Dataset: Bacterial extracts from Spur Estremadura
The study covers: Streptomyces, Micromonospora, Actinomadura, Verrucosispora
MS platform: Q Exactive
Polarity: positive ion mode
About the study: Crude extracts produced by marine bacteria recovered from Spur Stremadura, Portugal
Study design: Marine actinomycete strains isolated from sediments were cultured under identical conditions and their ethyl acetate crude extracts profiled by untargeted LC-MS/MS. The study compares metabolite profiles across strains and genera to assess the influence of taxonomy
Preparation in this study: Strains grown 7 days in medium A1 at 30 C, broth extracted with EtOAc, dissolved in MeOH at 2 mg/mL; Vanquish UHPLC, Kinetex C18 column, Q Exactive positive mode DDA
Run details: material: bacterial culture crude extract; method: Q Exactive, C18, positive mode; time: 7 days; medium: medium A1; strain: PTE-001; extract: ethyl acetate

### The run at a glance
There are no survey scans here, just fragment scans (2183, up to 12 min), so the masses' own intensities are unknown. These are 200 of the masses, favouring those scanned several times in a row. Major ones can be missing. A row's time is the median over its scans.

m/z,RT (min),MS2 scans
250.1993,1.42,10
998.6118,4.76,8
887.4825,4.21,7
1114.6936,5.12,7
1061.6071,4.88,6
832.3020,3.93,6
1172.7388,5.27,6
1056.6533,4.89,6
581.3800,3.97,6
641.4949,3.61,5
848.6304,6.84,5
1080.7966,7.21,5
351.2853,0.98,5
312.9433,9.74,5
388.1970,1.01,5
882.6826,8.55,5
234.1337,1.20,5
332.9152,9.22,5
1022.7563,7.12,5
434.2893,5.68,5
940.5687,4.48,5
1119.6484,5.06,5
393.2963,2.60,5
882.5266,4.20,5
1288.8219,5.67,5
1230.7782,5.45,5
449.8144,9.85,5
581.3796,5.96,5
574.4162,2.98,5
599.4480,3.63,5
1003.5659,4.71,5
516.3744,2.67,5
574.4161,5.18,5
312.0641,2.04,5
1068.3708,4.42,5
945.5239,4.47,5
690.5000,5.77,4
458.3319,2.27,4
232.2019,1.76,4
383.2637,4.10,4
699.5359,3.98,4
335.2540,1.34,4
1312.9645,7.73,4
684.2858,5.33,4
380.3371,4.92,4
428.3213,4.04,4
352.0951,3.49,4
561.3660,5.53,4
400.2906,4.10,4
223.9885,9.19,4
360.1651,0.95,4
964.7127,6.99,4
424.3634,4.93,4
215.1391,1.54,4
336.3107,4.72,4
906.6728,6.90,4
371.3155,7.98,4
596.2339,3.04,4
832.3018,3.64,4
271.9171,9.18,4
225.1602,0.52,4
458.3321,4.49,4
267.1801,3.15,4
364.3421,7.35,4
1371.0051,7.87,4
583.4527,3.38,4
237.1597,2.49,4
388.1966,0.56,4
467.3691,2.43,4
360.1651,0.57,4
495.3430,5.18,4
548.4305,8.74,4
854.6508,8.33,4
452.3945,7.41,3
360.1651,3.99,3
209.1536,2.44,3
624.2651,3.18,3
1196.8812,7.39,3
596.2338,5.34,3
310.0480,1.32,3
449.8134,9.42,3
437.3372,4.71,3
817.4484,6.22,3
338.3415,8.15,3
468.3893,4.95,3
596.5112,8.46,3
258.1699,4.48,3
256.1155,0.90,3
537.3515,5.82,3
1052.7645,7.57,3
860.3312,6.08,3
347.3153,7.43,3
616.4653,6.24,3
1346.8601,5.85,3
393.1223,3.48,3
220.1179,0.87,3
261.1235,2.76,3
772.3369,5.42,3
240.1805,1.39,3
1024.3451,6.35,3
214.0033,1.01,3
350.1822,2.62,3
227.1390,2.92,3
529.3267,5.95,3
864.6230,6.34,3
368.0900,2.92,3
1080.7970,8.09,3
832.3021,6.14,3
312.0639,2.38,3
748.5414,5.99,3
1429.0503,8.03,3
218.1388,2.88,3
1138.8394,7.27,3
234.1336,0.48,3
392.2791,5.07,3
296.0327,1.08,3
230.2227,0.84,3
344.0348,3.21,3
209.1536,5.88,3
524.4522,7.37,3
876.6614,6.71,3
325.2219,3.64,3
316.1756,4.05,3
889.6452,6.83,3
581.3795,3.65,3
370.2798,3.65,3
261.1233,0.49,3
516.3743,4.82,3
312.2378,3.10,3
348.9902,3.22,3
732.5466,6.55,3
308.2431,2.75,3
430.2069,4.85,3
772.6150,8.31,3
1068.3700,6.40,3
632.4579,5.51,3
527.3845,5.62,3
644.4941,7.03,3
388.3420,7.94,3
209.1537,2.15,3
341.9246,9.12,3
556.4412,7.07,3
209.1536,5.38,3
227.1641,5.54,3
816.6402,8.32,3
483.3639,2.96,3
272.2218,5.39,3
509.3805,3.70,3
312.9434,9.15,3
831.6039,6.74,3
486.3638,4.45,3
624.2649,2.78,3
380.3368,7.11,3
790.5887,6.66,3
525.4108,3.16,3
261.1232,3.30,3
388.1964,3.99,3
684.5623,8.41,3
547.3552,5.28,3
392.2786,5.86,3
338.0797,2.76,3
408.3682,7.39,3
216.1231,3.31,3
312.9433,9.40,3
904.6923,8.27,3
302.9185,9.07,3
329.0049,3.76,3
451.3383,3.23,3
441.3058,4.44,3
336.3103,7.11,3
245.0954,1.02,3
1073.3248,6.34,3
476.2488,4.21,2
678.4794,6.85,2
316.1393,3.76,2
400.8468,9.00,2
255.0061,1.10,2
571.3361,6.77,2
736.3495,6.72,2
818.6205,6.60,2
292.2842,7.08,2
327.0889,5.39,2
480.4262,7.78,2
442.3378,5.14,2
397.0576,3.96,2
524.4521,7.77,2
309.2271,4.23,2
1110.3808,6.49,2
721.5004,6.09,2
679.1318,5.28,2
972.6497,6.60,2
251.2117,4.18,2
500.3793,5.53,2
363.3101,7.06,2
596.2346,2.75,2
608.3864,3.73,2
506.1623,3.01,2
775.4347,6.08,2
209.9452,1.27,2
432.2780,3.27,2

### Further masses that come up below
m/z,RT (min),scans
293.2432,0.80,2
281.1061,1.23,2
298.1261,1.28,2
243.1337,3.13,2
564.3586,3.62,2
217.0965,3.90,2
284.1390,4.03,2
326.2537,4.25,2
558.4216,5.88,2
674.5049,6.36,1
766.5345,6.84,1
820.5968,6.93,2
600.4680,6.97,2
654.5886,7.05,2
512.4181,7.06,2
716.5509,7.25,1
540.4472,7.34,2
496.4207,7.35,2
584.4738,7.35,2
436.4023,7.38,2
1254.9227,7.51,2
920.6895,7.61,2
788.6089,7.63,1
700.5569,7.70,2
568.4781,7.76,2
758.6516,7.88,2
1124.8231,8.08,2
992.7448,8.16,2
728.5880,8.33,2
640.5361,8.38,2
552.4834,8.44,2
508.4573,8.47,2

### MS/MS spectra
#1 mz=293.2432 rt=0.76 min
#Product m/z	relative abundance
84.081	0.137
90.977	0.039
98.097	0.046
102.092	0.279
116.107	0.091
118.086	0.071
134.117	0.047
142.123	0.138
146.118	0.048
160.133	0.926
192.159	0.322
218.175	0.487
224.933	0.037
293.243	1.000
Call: Fragment formulas: 218.175 C11H24NO3+, 192.159 C9H22NO3+, 160.133 C8H18NO2+, 102.092 C5H12NO+. Likely Edetol, CC(O)CN(CCN(CC(C)O)CC(C)O)CC(C)O (C14H32N2O4, [M+H]+). Estimated probability 0.73. Likely class: Organonitrogen compounds.
Structure candidates for C14H32N2O4 [M+H]+, most likely first: Edetol, CC(O)CN(CCN(CC(C)O)CC(C)O)CC(C)O (0.73); CCC(O)N(CCN(C(O)CC)C(O)CC)C(O)CC (0.04); not listed (0.23)

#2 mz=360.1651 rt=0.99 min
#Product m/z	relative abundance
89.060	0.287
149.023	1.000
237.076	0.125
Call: Assigned ions: 149.023 C8H5O3+, 89.060 C4H9O2+. Tentatively bis[2-(2-hydroxyethoxy)ethyl] benzene-1,2-dicarboxylate, O=C(OCCOCCO)c1ccccc1C(=O)OCCOCCO or a related isomer (C16H22O8, [M+NH4]+). Estimated probability 0.52.
Structure candidates for C16H22O8 [M+NH4]+, most likely first: bis[2-(2-hydroxyethoxy)ethyl] benzene-1,2-dicarboxylate, O=C(OCCOCCO)c1ccccc1C(=O)OCCOCCO (0.27); not listed (0.73)

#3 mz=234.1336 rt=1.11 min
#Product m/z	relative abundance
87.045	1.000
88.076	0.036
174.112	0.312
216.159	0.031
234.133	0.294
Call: Neutral losses: C2H4O2 to 174.112. Tentatively 2-[2-acetyloxyethyl(2-hydroxyethyl)amino]ethyl acetate, CC(=O)OCCN(CCO)CCOC(C)=O (C10H19NO5, [M+H]+). Estimated probability 0.64. Likely class: Carboxylic acids and derivatives.
Structure candidates for C10H19NO5 [M+H]+, most likely first: 2-[2-acetyloxyethyl(2-hydroxyethyl)amino]ethyl acetate, CC(=O)OCCN(CCO)CCOC(C)=O (0.64); not listed (0.36)

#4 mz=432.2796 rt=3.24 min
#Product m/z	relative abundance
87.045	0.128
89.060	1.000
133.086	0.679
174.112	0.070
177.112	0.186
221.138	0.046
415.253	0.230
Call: Neutral losses: NH3 to 415.253. Likely Nonaethylene glycol, OCCOCCOCCOCCOCCOCCOCCOCCOCCO (C18H38O10, [M+NH4]+). Estimated probability 0.88. Likely class: Organooxygen compounds.
Structure candidates for C18H38O10 [M+NH4]+, most likely first: Nonaethylene glycol, OCCOCCOCCOCCOCCOCCOCCOCCOCCO (0.88); not listed (0.12)

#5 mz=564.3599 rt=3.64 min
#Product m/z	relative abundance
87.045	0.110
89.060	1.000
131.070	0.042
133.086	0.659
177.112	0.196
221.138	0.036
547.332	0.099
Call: Fragments: 133.086 C6H13O3+, 89.060 C4H9O2+. C24H50O13, seen as [M+NH4]+. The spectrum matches dodecaethylene glycol, OCCOCCOCCOCCOCCOCCOCCOCCOCCOCCOCCOCCO (MSI level 2).

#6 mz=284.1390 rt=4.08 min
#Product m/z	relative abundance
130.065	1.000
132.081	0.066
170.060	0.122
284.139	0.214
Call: Peaks explained: 170.060 C11H8NO+, 130.065 C9H8N+. Neutral formula C16H17N3O2 ([M+H]+); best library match cyclo(L-Trp-L-Pro), SMILES O=C1NC(Cc2c[nH]c3ccccc23)C(=O)N2CCCC12.

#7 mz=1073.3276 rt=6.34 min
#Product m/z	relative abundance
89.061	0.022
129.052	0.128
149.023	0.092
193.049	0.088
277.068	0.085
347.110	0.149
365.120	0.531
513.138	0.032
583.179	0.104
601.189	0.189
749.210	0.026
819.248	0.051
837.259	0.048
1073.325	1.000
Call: Likely Cochphthester G, O=C(OCCOCCO)c1ccccc1C(=O)OCCOCCOC(=O)c1ccccc1C(=O)OCCOCCOC(=O)c1ccccc1C(=O)OCCOCCOC(=O)c1ccccc1C(=O)OCCOCCO (C52H58O23, [M+Na]+). Estimated probability 0.74.
Structure candidates for C52H58O23 [M+Na]+, most likely first: Cochphthester G, O=C(OCCOCCO)c1ccccc1C(=O)OCCOCCOC(=O)c1ccccc1C(=O)OCCOCCOC(=O)c1ccccc1C(=O)OCCOCCOC(=O)c1ccccc1C(=O)OCCOCCO (0.74); not listed (0.26)

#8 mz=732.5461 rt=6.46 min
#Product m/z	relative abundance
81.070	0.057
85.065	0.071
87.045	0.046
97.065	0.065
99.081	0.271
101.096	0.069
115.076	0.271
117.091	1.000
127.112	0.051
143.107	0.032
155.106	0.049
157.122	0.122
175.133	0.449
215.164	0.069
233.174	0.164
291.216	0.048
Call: Likely PPG (12), CC(O)COC(C)COC(C)COC(C)COC(C)COC(C)COC(C)COC(C)COC(C)COC(C)COC(C)COC(C)CO (C36H74O13, [M+NH4]+). Estimated probability 0.88. Likely class: Organooxygen compounds.
Structure candidates for C36H74O13 [M+NH4]+, most likely first: PPG (12), CC(O)COC(C)COC(C)COC(C)COC(C)COC(C)COC(C)COC(C)COC(C)COC(C)COC(C)COC(C)CO (0.88); not listed (0.12)

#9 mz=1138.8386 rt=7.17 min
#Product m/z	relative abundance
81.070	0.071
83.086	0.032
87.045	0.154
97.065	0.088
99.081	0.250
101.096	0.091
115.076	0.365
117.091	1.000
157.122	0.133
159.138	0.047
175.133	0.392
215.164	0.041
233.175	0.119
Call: Tentatively CC(O)COC(C)COC(C)COC(C)COC(C)COC(C)COC(C)COC(C)COC(C)COC(C)COC(C)COC(C)COC(C)COC(C)COC(C)COC(C)COC(C)COC(C)COC(C)CO (C57H116O20, [M+NH4]+). Estimated probability 0.62.
Structure candidates for C57H116O20 [M+NH4]+, most likely first: CC(O)COC(C)COC(C)COC(C)COC(C)COC(C)COC(C)COC(C)COC(C)COC(C)COC(C)COC(C)COC(C)COC(C)COC(C)COC(C)COC(C)COC(C)COC(C)CO (0.62); not listed (0.38)

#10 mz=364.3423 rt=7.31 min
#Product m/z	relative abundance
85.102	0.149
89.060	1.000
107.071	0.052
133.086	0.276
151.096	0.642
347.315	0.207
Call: Neutral losses: NH3 to 347.315. Tentatively 2-[2-(2-tetradecoxyethoxy)ethoxy]ethanol, CCCCCCCCCCCCCCOCCOCCOCCO or a related isomer (C20H42O4, [M+NH4]+). Estimated probability 0.61.

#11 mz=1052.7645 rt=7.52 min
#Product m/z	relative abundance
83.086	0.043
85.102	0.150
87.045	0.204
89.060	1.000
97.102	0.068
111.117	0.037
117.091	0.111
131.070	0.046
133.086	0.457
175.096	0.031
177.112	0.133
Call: Peaks explained: 133.086 C6H13O3+, 89.060 C4H9O2+. Tentatively CCCCCCCCCCCCCCCCOCCOCCOCCOCCOCCOCCOCCOCCOCCOCCOCCOCCOCCOCCOCCOCCOCCOCCO or a related isomer (C52H106O19, [M+NH4]+). Estimated probability 0.68.

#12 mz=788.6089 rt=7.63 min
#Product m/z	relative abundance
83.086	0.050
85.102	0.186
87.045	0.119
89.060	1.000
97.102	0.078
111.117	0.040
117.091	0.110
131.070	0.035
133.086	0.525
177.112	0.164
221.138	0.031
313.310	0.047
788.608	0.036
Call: Fragments: 177.112 C8H17O4+, 133.086 C6H13O3+, 89.060 C4H9O2+, 85.102 C6H13+. Tentatively CCCCCCCCCCCCCCCCOCCOCCOCCOCCOCCOCCOCCOCCOCCOCCOCCOCCO or a related isomer (C40H82O13, [M+NH4]+). Estimated probability 0.52.
Structure candidates for C40H82O13 [M+NH4]+, most likely first: CCCCCCCCCCCCCCCCOCCOCCOCCOCCOCCOCCOCCOCCOCCOCCOCCOCCO (0.38); CCCCCCCCC(CCCCCC)COCCOCCOCCOCCOCCOCCOCCOCCOCCOCCOCCOCCO (0.05); CCCCCCCCCCCCC(CC)COCCOCCOCCOCCOCCOCCOCCOCCOCCOCCOCCOCCO (0.04); not listed (0.53)

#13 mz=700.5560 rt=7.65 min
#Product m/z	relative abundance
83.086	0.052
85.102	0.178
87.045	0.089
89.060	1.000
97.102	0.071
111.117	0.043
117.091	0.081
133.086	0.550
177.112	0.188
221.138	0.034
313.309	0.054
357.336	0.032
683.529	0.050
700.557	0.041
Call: Tentatively CCCCCCCCCCCCCCCCOCCOCCOCCOCCOCCOCCOCCOCCOCCOCCO or a related isomer (C36H74O11, [M+NH4]+). Estimated probability 0.51.

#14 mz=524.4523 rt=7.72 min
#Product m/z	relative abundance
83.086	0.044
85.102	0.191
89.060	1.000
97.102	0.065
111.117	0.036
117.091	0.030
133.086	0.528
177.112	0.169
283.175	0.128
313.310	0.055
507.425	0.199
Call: Neutral losses: NH3 to 507.425. Assigned ions: 507.425 C28H59O7+, 283.175 C12H27O7+, 97.102 C7H13+, 85.102 C6H13+. Tentatively CCCCCCCCCCCCCCCCOCCOCCOCCOCCOCCOCCO or a related isomer (C28H58O7, [M+NH4]+). Estimated probability 0.57.

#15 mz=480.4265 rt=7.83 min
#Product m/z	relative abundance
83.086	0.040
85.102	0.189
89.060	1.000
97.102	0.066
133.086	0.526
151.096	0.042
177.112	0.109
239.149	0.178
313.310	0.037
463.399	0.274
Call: Peaks explained: 463.399 C26H55O6+, 239.149 C10H23O6+, 85.102 C6H13+. Tentatively 2-[2-[2-[2-(2-hexadecoxyethoxy)ethoxy]ethoxy]ethoxy]ethanol, CCCCCCCCCCCCCCCCOCCOCCOCCOCCOCCO or a related isomer (C26H54O6, [M+NH4]+). Estimated probability 0.69. Likely class: Organooxygen compounds.

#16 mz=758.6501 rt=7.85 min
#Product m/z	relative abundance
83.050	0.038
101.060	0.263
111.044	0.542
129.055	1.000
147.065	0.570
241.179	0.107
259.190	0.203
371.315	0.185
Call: Likely Di(2-ethylhexyl) adipate, CCCCC(CC)COC(=O)CCCCC(=O)OCC(CC)CCCC (C22H42O4, [2M+NH4]+). Estimated probability 0.84. Likely class: Fatty Acyls. This ion alone may not settle the call.

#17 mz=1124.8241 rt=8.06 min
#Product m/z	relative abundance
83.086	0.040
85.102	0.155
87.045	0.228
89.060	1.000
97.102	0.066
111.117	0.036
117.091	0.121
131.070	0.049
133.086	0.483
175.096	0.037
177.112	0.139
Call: Tentatively CCCCCCCCCCCCCCCCCCOCCOCCOCCOCCOCCOCCOCCOCCOCCOCCOCCOCCOCCOCCOCCOCCOCCOCCOCCO or a related isomer (C56H114O20, [M+NH4]+). Estimated probability 0.51.
Structure candidates for C56H114O20 [M+NH4]+, most likely first: CCCCCCCCCCCCCCCCCCOCCOCCOCCOCCOCCOCCOCCOCCOCCOCCOCCOCCOCCOCCOCCOCCOCCOCCOCCO (0.41); not listed (0.59)

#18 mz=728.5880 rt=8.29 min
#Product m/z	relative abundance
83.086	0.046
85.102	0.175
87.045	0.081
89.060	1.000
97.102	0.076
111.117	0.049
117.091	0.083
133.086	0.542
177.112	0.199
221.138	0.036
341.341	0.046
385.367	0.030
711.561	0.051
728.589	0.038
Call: Tentatively CCCCCCCCCCCCCCCCCCOCCOCCOCCOCCOCCOCCOCCOCCOCCOCCO or a related isomer (C38H78O11, [M+NH4]+). Estimated probability 0.53. Likely class: Organooxygen compounds.

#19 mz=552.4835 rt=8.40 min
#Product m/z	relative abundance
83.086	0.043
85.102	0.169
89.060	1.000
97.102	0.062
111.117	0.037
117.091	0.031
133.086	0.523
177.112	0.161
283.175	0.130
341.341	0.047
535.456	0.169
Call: Neutral losses: NH3 to 535.456. Assigned product ions: 535.456 C30H63O7+, 283.175 C12H27O7+, 97.102 C7H13+, 85.102 C6H13+. Likely CCCCCCCCCCCCCCCCCCOCCOCCOCCOCCOCCOCCO or a close isomer (C30H62O7, [M+NH4]+). Estimated probability 0.71.

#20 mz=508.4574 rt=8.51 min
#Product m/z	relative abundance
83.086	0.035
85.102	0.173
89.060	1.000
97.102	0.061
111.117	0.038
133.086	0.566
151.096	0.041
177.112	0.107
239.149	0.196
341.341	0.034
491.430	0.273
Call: Neutral losses: NH3 to 491.430. Tentatively 2-[2-[2-[2-(2-octadecoxyethoxy)ethoxy]ethoxy]ethoxy]ethanol, CCCCCCCCCCCCCCCCCCOCCOCCOCCOCCOCCO or a related isomer (C28H58O6, [M+NH4]+). Estimated probability 0.60.

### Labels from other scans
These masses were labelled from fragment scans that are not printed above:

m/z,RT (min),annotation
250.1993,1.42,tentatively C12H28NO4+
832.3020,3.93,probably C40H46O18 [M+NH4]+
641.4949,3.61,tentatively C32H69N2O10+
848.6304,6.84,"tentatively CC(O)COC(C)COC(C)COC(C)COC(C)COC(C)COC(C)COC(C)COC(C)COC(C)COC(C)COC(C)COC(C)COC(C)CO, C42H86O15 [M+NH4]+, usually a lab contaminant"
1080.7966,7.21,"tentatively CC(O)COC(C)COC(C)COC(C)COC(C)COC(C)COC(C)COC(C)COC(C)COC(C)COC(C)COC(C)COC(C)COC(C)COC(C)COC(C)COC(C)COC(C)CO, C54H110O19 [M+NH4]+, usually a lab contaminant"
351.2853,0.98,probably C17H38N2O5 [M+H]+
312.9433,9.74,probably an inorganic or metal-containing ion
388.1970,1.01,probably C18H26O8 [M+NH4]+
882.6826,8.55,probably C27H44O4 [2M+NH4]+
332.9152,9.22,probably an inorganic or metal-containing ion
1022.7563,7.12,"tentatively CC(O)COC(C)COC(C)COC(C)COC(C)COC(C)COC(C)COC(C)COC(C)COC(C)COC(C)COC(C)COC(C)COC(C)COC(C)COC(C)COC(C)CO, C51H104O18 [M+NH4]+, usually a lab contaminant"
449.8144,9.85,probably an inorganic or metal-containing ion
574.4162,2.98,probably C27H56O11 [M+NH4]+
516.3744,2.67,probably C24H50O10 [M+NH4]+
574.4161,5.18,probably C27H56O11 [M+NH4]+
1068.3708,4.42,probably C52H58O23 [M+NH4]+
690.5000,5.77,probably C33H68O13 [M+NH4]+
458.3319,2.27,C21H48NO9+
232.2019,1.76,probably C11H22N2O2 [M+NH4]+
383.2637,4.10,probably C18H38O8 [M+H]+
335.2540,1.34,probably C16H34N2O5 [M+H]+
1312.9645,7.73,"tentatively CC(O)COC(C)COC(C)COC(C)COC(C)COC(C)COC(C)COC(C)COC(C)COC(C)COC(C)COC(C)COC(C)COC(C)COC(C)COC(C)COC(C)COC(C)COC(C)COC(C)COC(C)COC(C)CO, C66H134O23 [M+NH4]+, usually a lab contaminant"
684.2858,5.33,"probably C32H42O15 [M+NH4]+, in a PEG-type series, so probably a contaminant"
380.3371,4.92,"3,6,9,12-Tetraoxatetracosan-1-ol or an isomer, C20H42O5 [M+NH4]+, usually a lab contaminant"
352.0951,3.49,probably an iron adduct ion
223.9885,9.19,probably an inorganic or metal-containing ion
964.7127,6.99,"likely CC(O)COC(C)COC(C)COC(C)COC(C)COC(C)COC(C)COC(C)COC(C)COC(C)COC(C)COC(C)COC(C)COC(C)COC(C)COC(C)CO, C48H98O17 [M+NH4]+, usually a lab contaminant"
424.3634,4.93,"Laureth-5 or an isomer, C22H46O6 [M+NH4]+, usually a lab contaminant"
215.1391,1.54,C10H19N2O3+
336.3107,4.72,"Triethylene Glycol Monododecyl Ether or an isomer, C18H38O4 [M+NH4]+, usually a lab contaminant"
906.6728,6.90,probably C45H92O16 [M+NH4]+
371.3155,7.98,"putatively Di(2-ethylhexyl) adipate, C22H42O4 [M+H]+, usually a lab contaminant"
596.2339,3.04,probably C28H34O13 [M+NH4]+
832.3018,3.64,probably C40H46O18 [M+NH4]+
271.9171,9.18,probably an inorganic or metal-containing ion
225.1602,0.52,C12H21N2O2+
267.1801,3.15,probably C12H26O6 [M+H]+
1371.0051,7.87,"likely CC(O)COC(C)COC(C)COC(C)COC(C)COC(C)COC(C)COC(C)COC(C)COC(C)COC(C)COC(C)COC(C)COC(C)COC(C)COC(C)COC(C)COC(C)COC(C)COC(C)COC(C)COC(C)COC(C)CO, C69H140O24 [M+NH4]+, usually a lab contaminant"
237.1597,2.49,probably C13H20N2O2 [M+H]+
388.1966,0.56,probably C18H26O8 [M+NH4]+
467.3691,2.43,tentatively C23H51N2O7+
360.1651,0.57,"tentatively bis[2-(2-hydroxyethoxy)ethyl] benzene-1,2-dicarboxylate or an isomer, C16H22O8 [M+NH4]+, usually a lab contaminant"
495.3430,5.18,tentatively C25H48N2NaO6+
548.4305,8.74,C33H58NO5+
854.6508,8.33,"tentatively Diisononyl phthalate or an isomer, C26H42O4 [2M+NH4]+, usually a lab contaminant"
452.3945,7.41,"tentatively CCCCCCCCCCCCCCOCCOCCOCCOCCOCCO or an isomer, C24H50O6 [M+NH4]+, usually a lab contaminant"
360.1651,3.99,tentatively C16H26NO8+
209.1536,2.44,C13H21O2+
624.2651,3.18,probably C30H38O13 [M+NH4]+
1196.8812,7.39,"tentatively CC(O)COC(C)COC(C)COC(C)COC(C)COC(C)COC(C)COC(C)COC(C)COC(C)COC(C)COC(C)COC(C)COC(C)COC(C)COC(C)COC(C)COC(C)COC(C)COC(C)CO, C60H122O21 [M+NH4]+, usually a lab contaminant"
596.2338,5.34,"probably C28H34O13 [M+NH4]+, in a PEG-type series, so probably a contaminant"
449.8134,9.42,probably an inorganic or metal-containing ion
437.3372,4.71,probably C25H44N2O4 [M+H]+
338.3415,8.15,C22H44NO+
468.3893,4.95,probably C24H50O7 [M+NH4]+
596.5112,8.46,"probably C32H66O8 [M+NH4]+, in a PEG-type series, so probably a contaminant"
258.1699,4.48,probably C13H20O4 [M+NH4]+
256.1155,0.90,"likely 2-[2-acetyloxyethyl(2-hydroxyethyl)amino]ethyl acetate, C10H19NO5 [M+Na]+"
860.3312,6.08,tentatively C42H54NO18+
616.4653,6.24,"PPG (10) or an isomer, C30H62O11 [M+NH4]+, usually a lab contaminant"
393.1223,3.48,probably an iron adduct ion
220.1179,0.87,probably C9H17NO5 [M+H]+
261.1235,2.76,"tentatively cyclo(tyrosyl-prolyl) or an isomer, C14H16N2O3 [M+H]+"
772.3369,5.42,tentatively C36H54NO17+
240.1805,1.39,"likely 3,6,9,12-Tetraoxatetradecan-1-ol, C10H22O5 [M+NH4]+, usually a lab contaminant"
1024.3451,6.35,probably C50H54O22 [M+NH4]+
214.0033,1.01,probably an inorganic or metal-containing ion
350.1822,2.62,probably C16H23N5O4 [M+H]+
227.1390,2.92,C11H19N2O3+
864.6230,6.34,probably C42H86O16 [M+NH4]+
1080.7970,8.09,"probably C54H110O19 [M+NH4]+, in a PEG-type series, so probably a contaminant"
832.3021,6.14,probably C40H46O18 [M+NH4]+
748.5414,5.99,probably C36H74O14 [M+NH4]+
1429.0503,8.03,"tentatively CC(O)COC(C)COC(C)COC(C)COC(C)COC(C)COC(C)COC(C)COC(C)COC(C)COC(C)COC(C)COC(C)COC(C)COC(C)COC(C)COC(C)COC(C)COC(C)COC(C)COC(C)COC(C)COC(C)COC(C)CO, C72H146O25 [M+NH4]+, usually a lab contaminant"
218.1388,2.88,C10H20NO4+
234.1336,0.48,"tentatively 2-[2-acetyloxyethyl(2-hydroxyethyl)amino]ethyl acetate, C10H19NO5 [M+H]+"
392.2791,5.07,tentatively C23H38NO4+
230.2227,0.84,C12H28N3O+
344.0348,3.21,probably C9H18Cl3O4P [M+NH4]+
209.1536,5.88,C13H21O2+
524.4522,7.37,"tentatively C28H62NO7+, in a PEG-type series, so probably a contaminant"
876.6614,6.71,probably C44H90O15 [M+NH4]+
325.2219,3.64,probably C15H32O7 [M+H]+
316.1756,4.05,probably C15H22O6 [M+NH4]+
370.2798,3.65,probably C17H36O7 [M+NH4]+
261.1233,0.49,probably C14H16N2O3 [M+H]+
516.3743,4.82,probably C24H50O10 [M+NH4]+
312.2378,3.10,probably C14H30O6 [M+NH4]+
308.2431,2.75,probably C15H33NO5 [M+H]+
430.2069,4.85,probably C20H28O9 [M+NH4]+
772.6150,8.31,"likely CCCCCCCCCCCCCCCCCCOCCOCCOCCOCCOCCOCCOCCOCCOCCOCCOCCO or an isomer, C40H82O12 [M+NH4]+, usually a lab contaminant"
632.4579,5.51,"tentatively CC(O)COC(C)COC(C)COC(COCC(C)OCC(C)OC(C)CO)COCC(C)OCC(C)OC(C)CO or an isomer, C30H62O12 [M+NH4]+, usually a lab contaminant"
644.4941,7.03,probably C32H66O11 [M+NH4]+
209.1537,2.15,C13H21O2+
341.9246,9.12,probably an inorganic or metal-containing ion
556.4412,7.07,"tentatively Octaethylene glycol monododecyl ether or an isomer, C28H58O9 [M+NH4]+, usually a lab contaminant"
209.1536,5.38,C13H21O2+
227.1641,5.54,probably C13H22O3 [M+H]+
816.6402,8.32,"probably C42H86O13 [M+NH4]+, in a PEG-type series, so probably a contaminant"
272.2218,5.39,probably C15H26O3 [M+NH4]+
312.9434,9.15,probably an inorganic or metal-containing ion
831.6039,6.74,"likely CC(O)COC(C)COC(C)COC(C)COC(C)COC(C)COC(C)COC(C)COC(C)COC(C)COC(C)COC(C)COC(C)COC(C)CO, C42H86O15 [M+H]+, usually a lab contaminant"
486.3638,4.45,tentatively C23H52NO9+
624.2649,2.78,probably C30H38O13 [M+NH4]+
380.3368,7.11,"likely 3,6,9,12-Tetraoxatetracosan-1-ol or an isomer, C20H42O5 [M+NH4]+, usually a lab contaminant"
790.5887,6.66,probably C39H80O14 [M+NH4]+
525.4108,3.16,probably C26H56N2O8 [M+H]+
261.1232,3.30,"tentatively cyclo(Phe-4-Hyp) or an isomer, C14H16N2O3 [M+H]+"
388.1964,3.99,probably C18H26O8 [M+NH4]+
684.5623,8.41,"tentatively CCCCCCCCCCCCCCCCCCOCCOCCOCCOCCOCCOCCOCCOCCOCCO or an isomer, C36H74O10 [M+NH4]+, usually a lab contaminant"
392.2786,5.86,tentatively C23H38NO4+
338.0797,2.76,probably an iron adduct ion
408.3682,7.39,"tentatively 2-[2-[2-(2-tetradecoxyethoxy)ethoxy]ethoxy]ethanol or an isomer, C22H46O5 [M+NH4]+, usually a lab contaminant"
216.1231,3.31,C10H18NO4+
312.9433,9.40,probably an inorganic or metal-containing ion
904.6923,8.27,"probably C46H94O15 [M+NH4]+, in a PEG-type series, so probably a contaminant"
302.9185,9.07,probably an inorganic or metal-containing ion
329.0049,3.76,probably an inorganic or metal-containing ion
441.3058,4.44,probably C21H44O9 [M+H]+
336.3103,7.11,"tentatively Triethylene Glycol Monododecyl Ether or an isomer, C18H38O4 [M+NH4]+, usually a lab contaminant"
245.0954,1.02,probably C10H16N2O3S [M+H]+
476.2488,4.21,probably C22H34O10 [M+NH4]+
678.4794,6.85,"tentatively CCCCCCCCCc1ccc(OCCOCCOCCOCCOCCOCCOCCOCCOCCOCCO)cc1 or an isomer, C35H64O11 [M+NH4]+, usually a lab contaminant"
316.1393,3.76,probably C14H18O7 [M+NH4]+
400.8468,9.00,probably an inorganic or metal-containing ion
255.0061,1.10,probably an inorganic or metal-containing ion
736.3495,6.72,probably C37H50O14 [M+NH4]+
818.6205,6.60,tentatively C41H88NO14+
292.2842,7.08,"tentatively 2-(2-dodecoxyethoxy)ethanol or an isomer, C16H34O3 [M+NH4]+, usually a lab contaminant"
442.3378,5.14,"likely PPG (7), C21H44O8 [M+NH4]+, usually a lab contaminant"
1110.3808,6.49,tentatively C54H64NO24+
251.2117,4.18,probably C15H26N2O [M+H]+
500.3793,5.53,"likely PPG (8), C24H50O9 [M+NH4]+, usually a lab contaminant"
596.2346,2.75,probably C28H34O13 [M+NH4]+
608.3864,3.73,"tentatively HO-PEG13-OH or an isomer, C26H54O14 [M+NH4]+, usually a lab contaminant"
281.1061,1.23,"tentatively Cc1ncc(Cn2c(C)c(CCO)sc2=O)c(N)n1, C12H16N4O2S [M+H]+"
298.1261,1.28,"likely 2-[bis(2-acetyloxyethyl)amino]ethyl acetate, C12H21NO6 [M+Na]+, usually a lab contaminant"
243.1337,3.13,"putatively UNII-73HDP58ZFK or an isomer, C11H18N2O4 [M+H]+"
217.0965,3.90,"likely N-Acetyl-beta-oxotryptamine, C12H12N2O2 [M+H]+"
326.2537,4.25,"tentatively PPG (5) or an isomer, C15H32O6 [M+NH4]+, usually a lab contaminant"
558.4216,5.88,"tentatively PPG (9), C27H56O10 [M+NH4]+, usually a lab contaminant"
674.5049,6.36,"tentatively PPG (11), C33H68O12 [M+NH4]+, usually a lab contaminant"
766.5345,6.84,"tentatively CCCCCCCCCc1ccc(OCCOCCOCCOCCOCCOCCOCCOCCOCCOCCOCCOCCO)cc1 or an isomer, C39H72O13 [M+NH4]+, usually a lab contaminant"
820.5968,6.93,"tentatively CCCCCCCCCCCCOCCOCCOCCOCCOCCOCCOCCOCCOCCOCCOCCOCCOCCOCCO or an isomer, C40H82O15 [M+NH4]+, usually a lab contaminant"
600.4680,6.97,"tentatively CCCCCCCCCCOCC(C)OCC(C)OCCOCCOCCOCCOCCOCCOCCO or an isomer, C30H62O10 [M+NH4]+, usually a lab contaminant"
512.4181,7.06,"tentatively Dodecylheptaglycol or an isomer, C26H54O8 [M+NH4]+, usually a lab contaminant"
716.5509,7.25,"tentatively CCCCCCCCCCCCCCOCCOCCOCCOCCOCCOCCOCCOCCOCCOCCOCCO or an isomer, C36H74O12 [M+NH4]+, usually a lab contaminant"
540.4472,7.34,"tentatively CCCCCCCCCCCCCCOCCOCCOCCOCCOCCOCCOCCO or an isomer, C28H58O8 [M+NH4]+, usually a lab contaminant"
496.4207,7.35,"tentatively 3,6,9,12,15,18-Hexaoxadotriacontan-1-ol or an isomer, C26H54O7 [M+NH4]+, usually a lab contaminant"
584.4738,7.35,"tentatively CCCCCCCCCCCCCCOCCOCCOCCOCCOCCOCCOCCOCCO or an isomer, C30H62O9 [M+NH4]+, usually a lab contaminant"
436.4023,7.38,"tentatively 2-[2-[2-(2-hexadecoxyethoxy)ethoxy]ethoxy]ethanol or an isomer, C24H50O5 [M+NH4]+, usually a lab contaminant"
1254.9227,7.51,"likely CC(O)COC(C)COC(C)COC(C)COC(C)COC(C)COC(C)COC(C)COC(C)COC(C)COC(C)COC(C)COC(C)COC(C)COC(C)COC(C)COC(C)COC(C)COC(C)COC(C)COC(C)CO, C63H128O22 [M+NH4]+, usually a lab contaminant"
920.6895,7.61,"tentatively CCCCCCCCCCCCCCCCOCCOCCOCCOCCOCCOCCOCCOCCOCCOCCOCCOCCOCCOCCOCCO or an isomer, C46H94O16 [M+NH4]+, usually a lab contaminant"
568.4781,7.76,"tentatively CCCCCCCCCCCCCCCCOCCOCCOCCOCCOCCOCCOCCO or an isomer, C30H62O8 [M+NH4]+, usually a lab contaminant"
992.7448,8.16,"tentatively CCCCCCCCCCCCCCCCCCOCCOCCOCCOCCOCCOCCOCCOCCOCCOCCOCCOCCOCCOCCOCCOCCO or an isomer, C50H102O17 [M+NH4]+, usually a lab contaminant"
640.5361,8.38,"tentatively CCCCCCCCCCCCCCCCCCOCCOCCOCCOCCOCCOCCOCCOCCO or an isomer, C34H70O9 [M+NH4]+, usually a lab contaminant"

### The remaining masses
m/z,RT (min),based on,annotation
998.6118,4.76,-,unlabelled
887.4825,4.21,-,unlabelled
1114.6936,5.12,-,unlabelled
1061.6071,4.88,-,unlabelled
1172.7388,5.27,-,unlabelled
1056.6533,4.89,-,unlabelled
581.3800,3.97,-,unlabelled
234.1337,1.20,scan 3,"tentatively 2-[2-acetyloxyethyl(2-hydroxyethyl)amino]ethyl acetate, C10H19NO5 [M+H]+"
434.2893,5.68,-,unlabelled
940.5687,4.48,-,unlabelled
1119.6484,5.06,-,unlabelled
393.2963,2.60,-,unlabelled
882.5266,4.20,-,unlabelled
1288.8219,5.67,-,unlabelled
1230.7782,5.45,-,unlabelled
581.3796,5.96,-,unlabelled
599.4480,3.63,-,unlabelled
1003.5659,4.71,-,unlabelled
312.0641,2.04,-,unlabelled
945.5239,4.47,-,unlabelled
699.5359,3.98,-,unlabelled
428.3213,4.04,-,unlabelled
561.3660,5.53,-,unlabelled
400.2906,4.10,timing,probably [M+NH4]+ of the molecule that gives 383.2637 (C18H38O8)
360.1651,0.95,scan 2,"tentatively bis[2-(2-hydroxyethoxy)ethyl] benzene-1,2-dicarboxylate or an isomer, C16H22O8 [M+NH4]+, usually a lab contaminant"
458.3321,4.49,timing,probably [M+NH4]+ of the molecule that gives 441.3058 (C21H44O9)
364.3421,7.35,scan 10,"tentatively 2-[2-(2-tetradecoxyethoxy)ethoxy]ethanol or an isomer, C20H42O4 [M+NH4]+, usually a lab contaminant"
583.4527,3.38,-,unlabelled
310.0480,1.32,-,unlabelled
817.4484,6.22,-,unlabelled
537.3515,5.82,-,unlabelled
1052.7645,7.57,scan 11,"tentatively CCCCCCCCCCCCCCCCOCCOCCOCCOCCOCCOCCOCCOCCOCCOCCOCCOCCOCCOCCOCCOCCOCCOCCO or an isomer, C52H106O19 [M+NH4]+, usually a lab contaminant"
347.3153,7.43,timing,"probably [M+H]+ of the molecule that gives 364.3421 (tentatively 2-[2-(2-tetradecoxyethoxy)ethoxy]ethanol or an isomer), usually a lab contaminant"
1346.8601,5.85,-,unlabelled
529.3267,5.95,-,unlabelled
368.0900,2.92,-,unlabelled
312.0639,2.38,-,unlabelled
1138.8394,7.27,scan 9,"tentatively CC(O)COC(C)COC(C)COC(C)COC(C)COC(C)COC(C)COC(C)COC(C)COC(C)COC(C)COC(C)COC(C)COC(C)COC(C)COC(C)COC(C)COC(C)COC(C)CO, C57H116O20 [M+NH4]+, usually a lab contaminant"
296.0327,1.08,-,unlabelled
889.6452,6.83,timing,probably [M+H]+ of the molecule that gives 906.6728 (C45H92O16)
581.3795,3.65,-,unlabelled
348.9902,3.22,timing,probably [M+Na]+ of the molecule that gives 344.0348 (C9H18Cl3O4P)
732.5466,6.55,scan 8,"likely PPG (12), C36H74O13 [M+NH4]+, usually a lab contaminant"
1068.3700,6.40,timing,probably [M+NH4]+ of the molecule that gives 1073.3248 (likely Cochphthester G)
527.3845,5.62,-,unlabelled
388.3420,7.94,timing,"probably [M+NH4]+ of the molecule that gives 371.3155 (putatively Di(2-ethylhexyl) adipate), usually a lab contaminant"
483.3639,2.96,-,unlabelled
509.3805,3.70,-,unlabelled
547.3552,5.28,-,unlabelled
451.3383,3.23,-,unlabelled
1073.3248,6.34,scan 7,"likely Cochphthester G, C52H58O23 [M+Na]+"
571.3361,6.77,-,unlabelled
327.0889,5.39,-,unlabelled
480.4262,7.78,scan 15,"tentatively 2-[2-[2-[2-(2-hexadecoxyethoxy)ethoxy]ethoxy]ethoxy]ethanol or an isomer, C26H54O6 [M+NH4]+, usually a lab contaminant"
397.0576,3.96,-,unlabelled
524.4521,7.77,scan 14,"tentatively CCCCCCCCCCCCCCCCOCCOCCOCCOCCOCCOCCO or an isomer, C28H58O7 [M+NH4]+, usually a lab contaminant"
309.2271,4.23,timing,"probably [M+H]+ of the molecule that gives 326.2537 (tentatively PPG (5) or an isomer), usually a lab contaminant"
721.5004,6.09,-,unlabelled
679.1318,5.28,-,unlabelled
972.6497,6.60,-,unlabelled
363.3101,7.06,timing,"probably [M+H]+ of the molecule that gives 380.3368 (likely 3,6,9,12-Tetraoxatetracosan-1-ol or an isomer), usually a lab contaminant"
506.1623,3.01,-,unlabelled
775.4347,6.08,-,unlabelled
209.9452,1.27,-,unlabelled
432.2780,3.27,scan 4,"likely Nonaethylene glycol, C18H38O10 [M+NH4]+, usually a lab contaminant"
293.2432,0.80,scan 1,"likely Edetol, C14H32N2O4 [M+H]+, usually a lab contaminant"
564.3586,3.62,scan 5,"putatively dodecaethylene glycol, C24H50O13 [M+NH4]+, usually a lab contaminant"
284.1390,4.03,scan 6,"putatively cyclo(L-Trp-L-Pro), C16H17N3O2 [M+H]+"
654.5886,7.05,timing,"probably [2M+NH4]+ of the molecule that gives 336.3103 (tentatively Triethylene Glycol Monododecyl Ether or an isomer), usually a lab contaminant"
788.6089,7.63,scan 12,"tentatively CCCCCCCCCCCCCCCCOCCOCCOCCOCCOCCOCCOCCOCCOCCOCCOCCOCCO or an isomer, C40H82O13 [M+NH4]+, usually a lab contaminant"
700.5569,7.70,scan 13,"tentatively CCCCCCCCCCCCCCCCOCCOCCOCCOCCOCCOCCOCCOCCOCCOCCO or an isomer, C36H74O11 [M+NH4]+, usually a lab contaminant"
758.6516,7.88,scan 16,"likely Di(2-ethylhexyl) adipate, C22H42O4 [2M+NH4]+, usually a lab contaminant"
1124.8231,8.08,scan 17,"tentatively CCCCCCCCCCCCCCCCCCOCCOCCOCCOCCOCCOCCOCCOCCOCCOCCOCCOCCOCCOCCOCCOCCOCCOCCOCCO or an isomer, C56H114O20 [M+NH4]+, usually a lab contaminant"
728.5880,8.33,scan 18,"tentatively CCCCCCCCCCCCCCCCCCOCCOCCOCCOCCOCCOCCOCCOCCOCCOCCO or an isomer, C38H78O11 [M+NH4]+, usually a lab contaminant"
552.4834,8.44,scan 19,"likely CCCCCCCCCCCCCCCCCCOCCOCCOCCOCCOCCOCCO or an isomer, C30H62O7 [M+NH4]+, usually a lab contaminant"
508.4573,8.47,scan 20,"tentatively 2-[2-[2-[2-(2-octadecoxyethoxy)ethoxy]ethoxy]ethoxy]ethanol or an isomer, C28H58O6 [M+NH4]+, usually a lab contaminant"

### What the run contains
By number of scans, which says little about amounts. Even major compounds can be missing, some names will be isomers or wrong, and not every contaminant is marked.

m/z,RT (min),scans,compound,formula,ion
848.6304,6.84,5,"tentatively CC(O)COC(C)COC(C)COC(C)COC(C)COC(C)COC(C)COC(C)COC(C)COC(C)COC(C)COC(C)COC(C)COC(C)CO, usually a lab contaminant",C42H86O15,[M+NH4]+
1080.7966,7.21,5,"tentatively CC(O)COC(C)COC(C)COC(C)COC(C)COC(C)COC(C)COC(C)COC(C)COC(C)COC(C)COC(C)COC(C)COC(C)COC(C)COC(C)COC(C)COC(C)CO, usually a lab contaminant",C54H110O19,[M+NH4]+
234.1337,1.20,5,tentatively 2-[2-acetyloxyethyl(2-hydroxyethyl)amino]ethyl acetate,C10H19NO5,[M+H]+
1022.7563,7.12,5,"tentatively CC(O)COC(C)COC(C)COC(C)COC(C)COC(C)COC(C)COC(C)COC(C)COC(C)COC(C)COC(C)COC(C)COC(C)COC(C)COC(C)COC(C)CO, usually a lab contaminant",C51H104O18,[M+NH4]+
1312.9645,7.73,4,"tentatively CC(O)COC(C)COC(C)COC(C)COC(C)COC(C)COC(C)COC(C)COC(C)COC(C)COC(C)COC(C)COC(C)COC(C)COC(C)COC(C)COC(C)COC(C)COC(C)COC(C)COC(C)COC(C)CO, usually a lab contaminant",C66H134O23,[M+NH4]+
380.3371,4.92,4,"3,6,9,12-Tetraoxatetracosan-1-ol or an isomer, usually a lab contaminant",C20H42O5,[M+NH4]+
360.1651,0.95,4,"tentatively bis[2-(2-hydroxyethoxy)ethyl] benzene-1,2-dicarboxylate or an isomer, usually a lab contaminant",C16H22O8,[M+NH4]+
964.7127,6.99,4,"likely CC(O)COC(C)COC(C)COC(C)COC(C)COC(C)COC(C)COC(C)COC(C)COC(C)COC(C)COC(C)COC(C)COC(C)COC(C)COC(C)CO, usually a lab contaminant",C48H98O17,[M+NH4]+
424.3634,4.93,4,"Laureth-5 or an isomer, usually a lab contaminant",C22H46O6,[M+NH4]+
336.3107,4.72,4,"Triethylene Glycol Monododecyl Ether or an isomer, usually a lab contaminant",C18H38O4,[M+NH4]+
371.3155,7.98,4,"putatively Di(2-ethylhexyl) adipate, usually a lab contaminant",C22H42O4,[M+H]+
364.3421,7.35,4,"tentatively 2-[2-(2-tetradecoxyethoxy)ethoxy]ethanol or an isomer, usually a lab contaminant",C20H42O4,[M+NH4]+
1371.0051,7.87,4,"likely CC(O)COC(C)COC(C)COC(C)COC(C)COC(C)COC(C)COC(C)COC(C)COC(C)COC(C)COC(C)COC(C)COC(C)COC(C)COC(C)COC(C)COC(C)COC(C)COC(C)COC(C)COC(C)COC(C)CO, usually a lab contaminant",C69H140O24,[M+NH4]+
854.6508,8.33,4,"tentatively Diisononyl phthalate or an isomer, usually a lab contaminant",C26H42O4,[2M+NH4]+
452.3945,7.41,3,"tentatively CCCCCCCCCCCCCCOCCOCCOCCOCCOCCO or an isomer, usually a lab contaminant",C24H50O6,[M+NH4]+
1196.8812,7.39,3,"tentatively CC(O)COC(C)COC(C)COC(C)COC(C)COC(C)COC(C)COC(C)COC(C)COC(C)COC(C)COC(C)COC(C)COC(C)COC(C)COC(C)COC(C)COC(C)COC(C)COC(C)CO, usually a lab contaminant",C60H122O21,[M+NH4]+
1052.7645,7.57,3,"tentatively CCCCCCCCCCCCCCCCOCCOCCOCCOCCOCCOCCOCCOCCOCCOCCOCCOCCOCCOCCOCCOCCOCCOCCO or an isomer, usually a lab contaminant",C52H106O19,[M+NH4]+
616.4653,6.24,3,"PPG (10) or an isomer, usually a lab contaminant",C30H62O11,[M+NH4]+
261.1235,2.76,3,tentatively cyclo(tyrosyl-prolyl) or an isomer,C14H16N2O3,[M+H]+
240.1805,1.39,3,"likely 3,6,9,12-Tetraoxatetradecan-1-ol, usually a lab contaminant",C10H22O5,[M+NH4]+
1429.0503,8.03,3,"tentatively CC(O)COC(C)COC(C)COC(C)COC(C)COC(C)COC(C)COC(C)COC(C)COC(C)COC(C)COC(C)COC(C)COC(C)COC(C)COC(C)COC(C)COC(C)COC(C)COC(C)COC(C)COC(C)COC(C)COC(C)CO, usually a lab contaminant",C72H146O25,[M+NH4]+
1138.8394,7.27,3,"tentatively CC(O)COC(C)COC(C)COC(C)COC(C)COC(C)COC(C)COC(C)COC(C)COC(C)COC(C)COC(C)COC(C)COC(C)COC(C)COC(C)COC(C)COC(C)COC(C)CO, usually a lab contaminant",C57H116O20,[M+NH4]+
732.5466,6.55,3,"likely PPG (12), usually a lab contaminant",C36H74O13,[M+NH4]+
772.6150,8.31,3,"likely CCCCCCCCCCCCCCCCCCOCCOCCOCCOCCOCCOCCOCCOCCOCCOCCOCCO or an isomer, usually a lab contaminant",C40H82O12,[M+NH4]+
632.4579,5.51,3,"tentatively CC(O)COC(C)COC(C)COC(COCC(C)OCC(C)OC(C)CO)COCC(C)OCC(C)OC(C)CO or an isomer, usually a lab contaminant",C30H62O12,[M+NH4]+
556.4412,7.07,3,"tentatively Octaethylene glycol monododecyl ether or an isomer, usually a lab contaminant",C28H58O9,[M+NH4]+
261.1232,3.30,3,tentatively cyclo(Phe-4-Hyp) or an isomer,C14H16N2O3,[M+H]+
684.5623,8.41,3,"tentatively CCCCCCCCCCCCCCCCCCOCCOCCOCCOCCOCCOCCOCCOCCOCCO or an isomer, usually a lab contaminant",C36H74O10,[M+NH4]+
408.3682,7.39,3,"tentatively 2-[2-[2-(2-tetradecoxyethoxy)ethoxy]ethoxy]ethanol or an isomer, usually a lab contaminant",C22H46O5,[M+NH4]+
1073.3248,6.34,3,likely Cochphthester G,C52H58O23,[M+Na]+
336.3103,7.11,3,"tentatively Triethylene Glycol Monododecyl Ether or an isomer, usually a lab contaminant",C18H38O4,[M+NH4]+
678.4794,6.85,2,"tentatively CCCCCCCCCc1ccc(OCCOCCOCCOCCOCCOCCOCCOCCOCCOCCO)cc1 or an isomer, usually a lab contaminant",C35H64O11,[M+NH4]+
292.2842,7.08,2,"tentatively 2-(2-dodecoxyethoxy)ethanol or an isomer, usually a lab contaminant",C16H34O3,[M+NH4]+
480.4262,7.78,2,"tentatively 2-[2-[2-[2-(2-hexadecoxyethoxy)ethoxy]ethoxy]ethoxy]ethanol or an isomer, usually a lab contaminant",C26H54O6,[M+NH4]+
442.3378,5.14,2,"likely PPG (7), usually a lab contaminant",C21H44O8,[M+NH4]+
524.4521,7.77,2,"tentatively CCCCCCCCCCCCCCCCOCCOCCOCCOCCOCCOCCO or an isomer, usually a lab contaminant",C28H58O7,[M+NH4]+
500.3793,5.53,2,"likely PPG (8), usually a lab contaminant",C24H50O9,[M+NH4]+
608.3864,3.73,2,"tentatively HO-PEG13-OH or an isomer, usually a lab contaminant",C26H54O14,[M+NH4]+
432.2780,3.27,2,"likely Nonaethylene glycol, usually a lab contaminant",C18H38O10,[M+NH4]+
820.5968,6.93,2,"tentatively CCCCCCCCCCCCOCCOCCOCCOCCOCCOCCOCCOCCOCCOCCOCCOCCOCCOCCO or an isomer, usually a lab contaminant",C40H82O15,[M+NH4]+
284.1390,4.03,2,putatively cyclo(L-Trp-L-Pro),C16H17N3O2,[M+H]+
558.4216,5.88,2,"tentatively PPG (9), usually a lab contaminant",C27H56O10,[M+NH4]+
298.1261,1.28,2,"likely 2-[bis(2-acetyloxyethyl)amino]ethyl acetate, usually a lab contaminant",C12H21NO6,[M+Na]+
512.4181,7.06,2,"tentatively Dodecylheptaglycol or an isomer, usually a lab contaminant",C26H54O8,[M+NH4]+
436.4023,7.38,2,"tentatively 2-[2-[2-(2-hexadecoxyethoxy)ethoxy]ethoxy]ethanol or an isomer, usually a lab contaminant",C24H50O5,[M+NH4]+
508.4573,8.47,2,"tentatively 2-[2-[2-[2-(2-octadecoxyethoxy)ethoxy]ethoxy]ethoxy]ethanol or an isomer, usually a lab contaminant",C28H58O6,[M+NH4]+
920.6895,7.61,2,"tentatively CCCCCCCCCCCCCCCCOCCOCCOCCOCCOCCOCCOCCOCCOCCOCCOCCOCCOCCOCCOCCO or an isomer, usually a lab contaminant",C46H94O16,[M+NH4]+
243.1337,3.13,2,putatively UNII-73HDP58ZFK or an isomer,C11H18N2O4,[M+H]+
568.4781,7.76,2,"tentatively CCCCCCCCCCCCCCCCOCCOCCOCCOCCOCCOCCOCCO or an isomer, usually a lab contaminant",C30H62O8,[M+NH4]+
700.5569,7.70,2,"tentatively CCCCCCCCCCCCCCCCOCCOCCOCCOCCOCCOCCOCCOCCOCCOCCO or an isomer, usually a lab contaminant",C36H74O11,[M+NH4]+
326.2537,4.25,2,"tentatively PPG (5) or an isomer, usually a lab contaminant",C15H32O6,[M+NH4]+
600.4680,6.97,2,"tentatively CCCCCCCCCCOCC(C)OCC(C)OCCOCCOCCOCCOCCOCCOCCO or an isomer, usually a lab contaminant",C30H62O10,[M+NH4]+
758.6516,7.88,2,"likely Di(2-ethylhexyl) adipate, usually a lab contaminant",C22H42O4,[2M+NH4]+
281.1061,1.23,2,tentatively Cc1ncc(Cn2c(C)c(CCO)sc2=O)c(N)n1,C12H16N4O2S,[M+H]+
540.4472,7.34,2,"tentatively CCCCCCCCCCCCCCOCCOCCOCCOCCOCCOCCOCCO or an isomer, usually a lab contaminant",C28H58O8,[M+NH4]+
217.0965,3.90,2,likely N-Acetyl-beta-oxotryptamine,C12H12N2O2,[M+H]+
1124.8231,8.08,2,"tentatively CCCCCCCCCCCCCCCCCCOCCOCCOCCOCCOCCOCCOCCOCCOCCOCCOCCOCCOCCOCCOCCOCCOCCOCCOCCO or an isomer, usually a lab contaminant",C56H114O20,[M+NH4]+
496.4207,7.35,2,"tentatively 3,6,9,12,15,18-Hexaoxadotriacontan-1-ol or an isomer, usually a lab contaminant",C26H54O7,[M+NH4]+
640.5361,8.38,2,"tentatively CCCCCCCCCCCCCCCCCCOCCOCCOCCOCCOCCOCCOCCOCCO or an isomer, usually a lab contaminant",C34H70O9,[M+NH4]+
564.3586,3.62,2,"putatively dodecaethylene glycol, usually a lab contaminant",C24H50O13,[M+NH4]+
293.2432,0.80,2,"likely Edetol, usually a lab contaminant",C14H32N2O4,[M+H]+
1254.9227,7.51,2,"likely CC(O)COC(C)COC(C)COC(C)COC(C)COC(C)COC(C)COC(C)COC(C)COC(C)COC(C)COC(C)COC(C)COC(C)COC(C)COC(C)COC(C)COC(C)COC(C)COC(C)COC(C)CO, usually a lab contaminant",C63H128O22,[M+NH4]+
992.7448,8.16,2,"tentatively CCCCCCCCCCCCCCCCCCOCCOCCOCCOCCOCCOCCOCCOCCOCCOCCOCCOCCOCCOCCOCCOCCO or an isomer, usually a lab contaminant",C50H102O17,[M+NH4]+
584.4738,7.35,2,"tentatively CCCCCCCCCCCCCCOCCOCCOCCOCCOCCOCCOCCOCCO or an isomer, usually a lab contaminant",C30H62O9,[M+NH4]+
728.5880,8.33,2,"tentatively CCCCCCCCCCCCCCCCCCOCCOCCOCCOCCOCCOCCOCCOCCOCCOCCO or an isomer, usually a lab contaminant",C38H78O11,[M+NH4]+
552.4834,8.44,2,"likely CCCCCCCCCCCCCCCCCCOCCOCCOCCOCCOCCOCCO or an isomer, usually a lab contaminant",C30H62O7,[M+NH4]+
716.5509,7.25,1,"tentatively CCCCCCCCCCCCCCOCCOCCOCCOCCOCCOCCOCCOCCOCCOCCOCCO or an isomer, usually a lab contaminant",C36H74O12,[M+NH4]+
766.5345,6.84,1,"tentatively CCCCCCCCCc1ccc(OCCOCCOCCOCCOCCOCCOCCOCCOCCOCCOCCOCCO)cc1 or an isomer, usually a lab contaminant",C39H72O13,[M+NH4]+
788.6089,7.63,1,"tentatively CCCCCCCCCCCCCCCCOCCOCCOCCOCCOCCOCCOCCOCCOCCOCCOCCOCCO or an isomer, usually a lab contaminant",C40H82O13,[M+NH4]+
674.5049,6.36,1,"tentatively PPG (11), usually a lab contaminant",C33H68O12,[M+NH4]+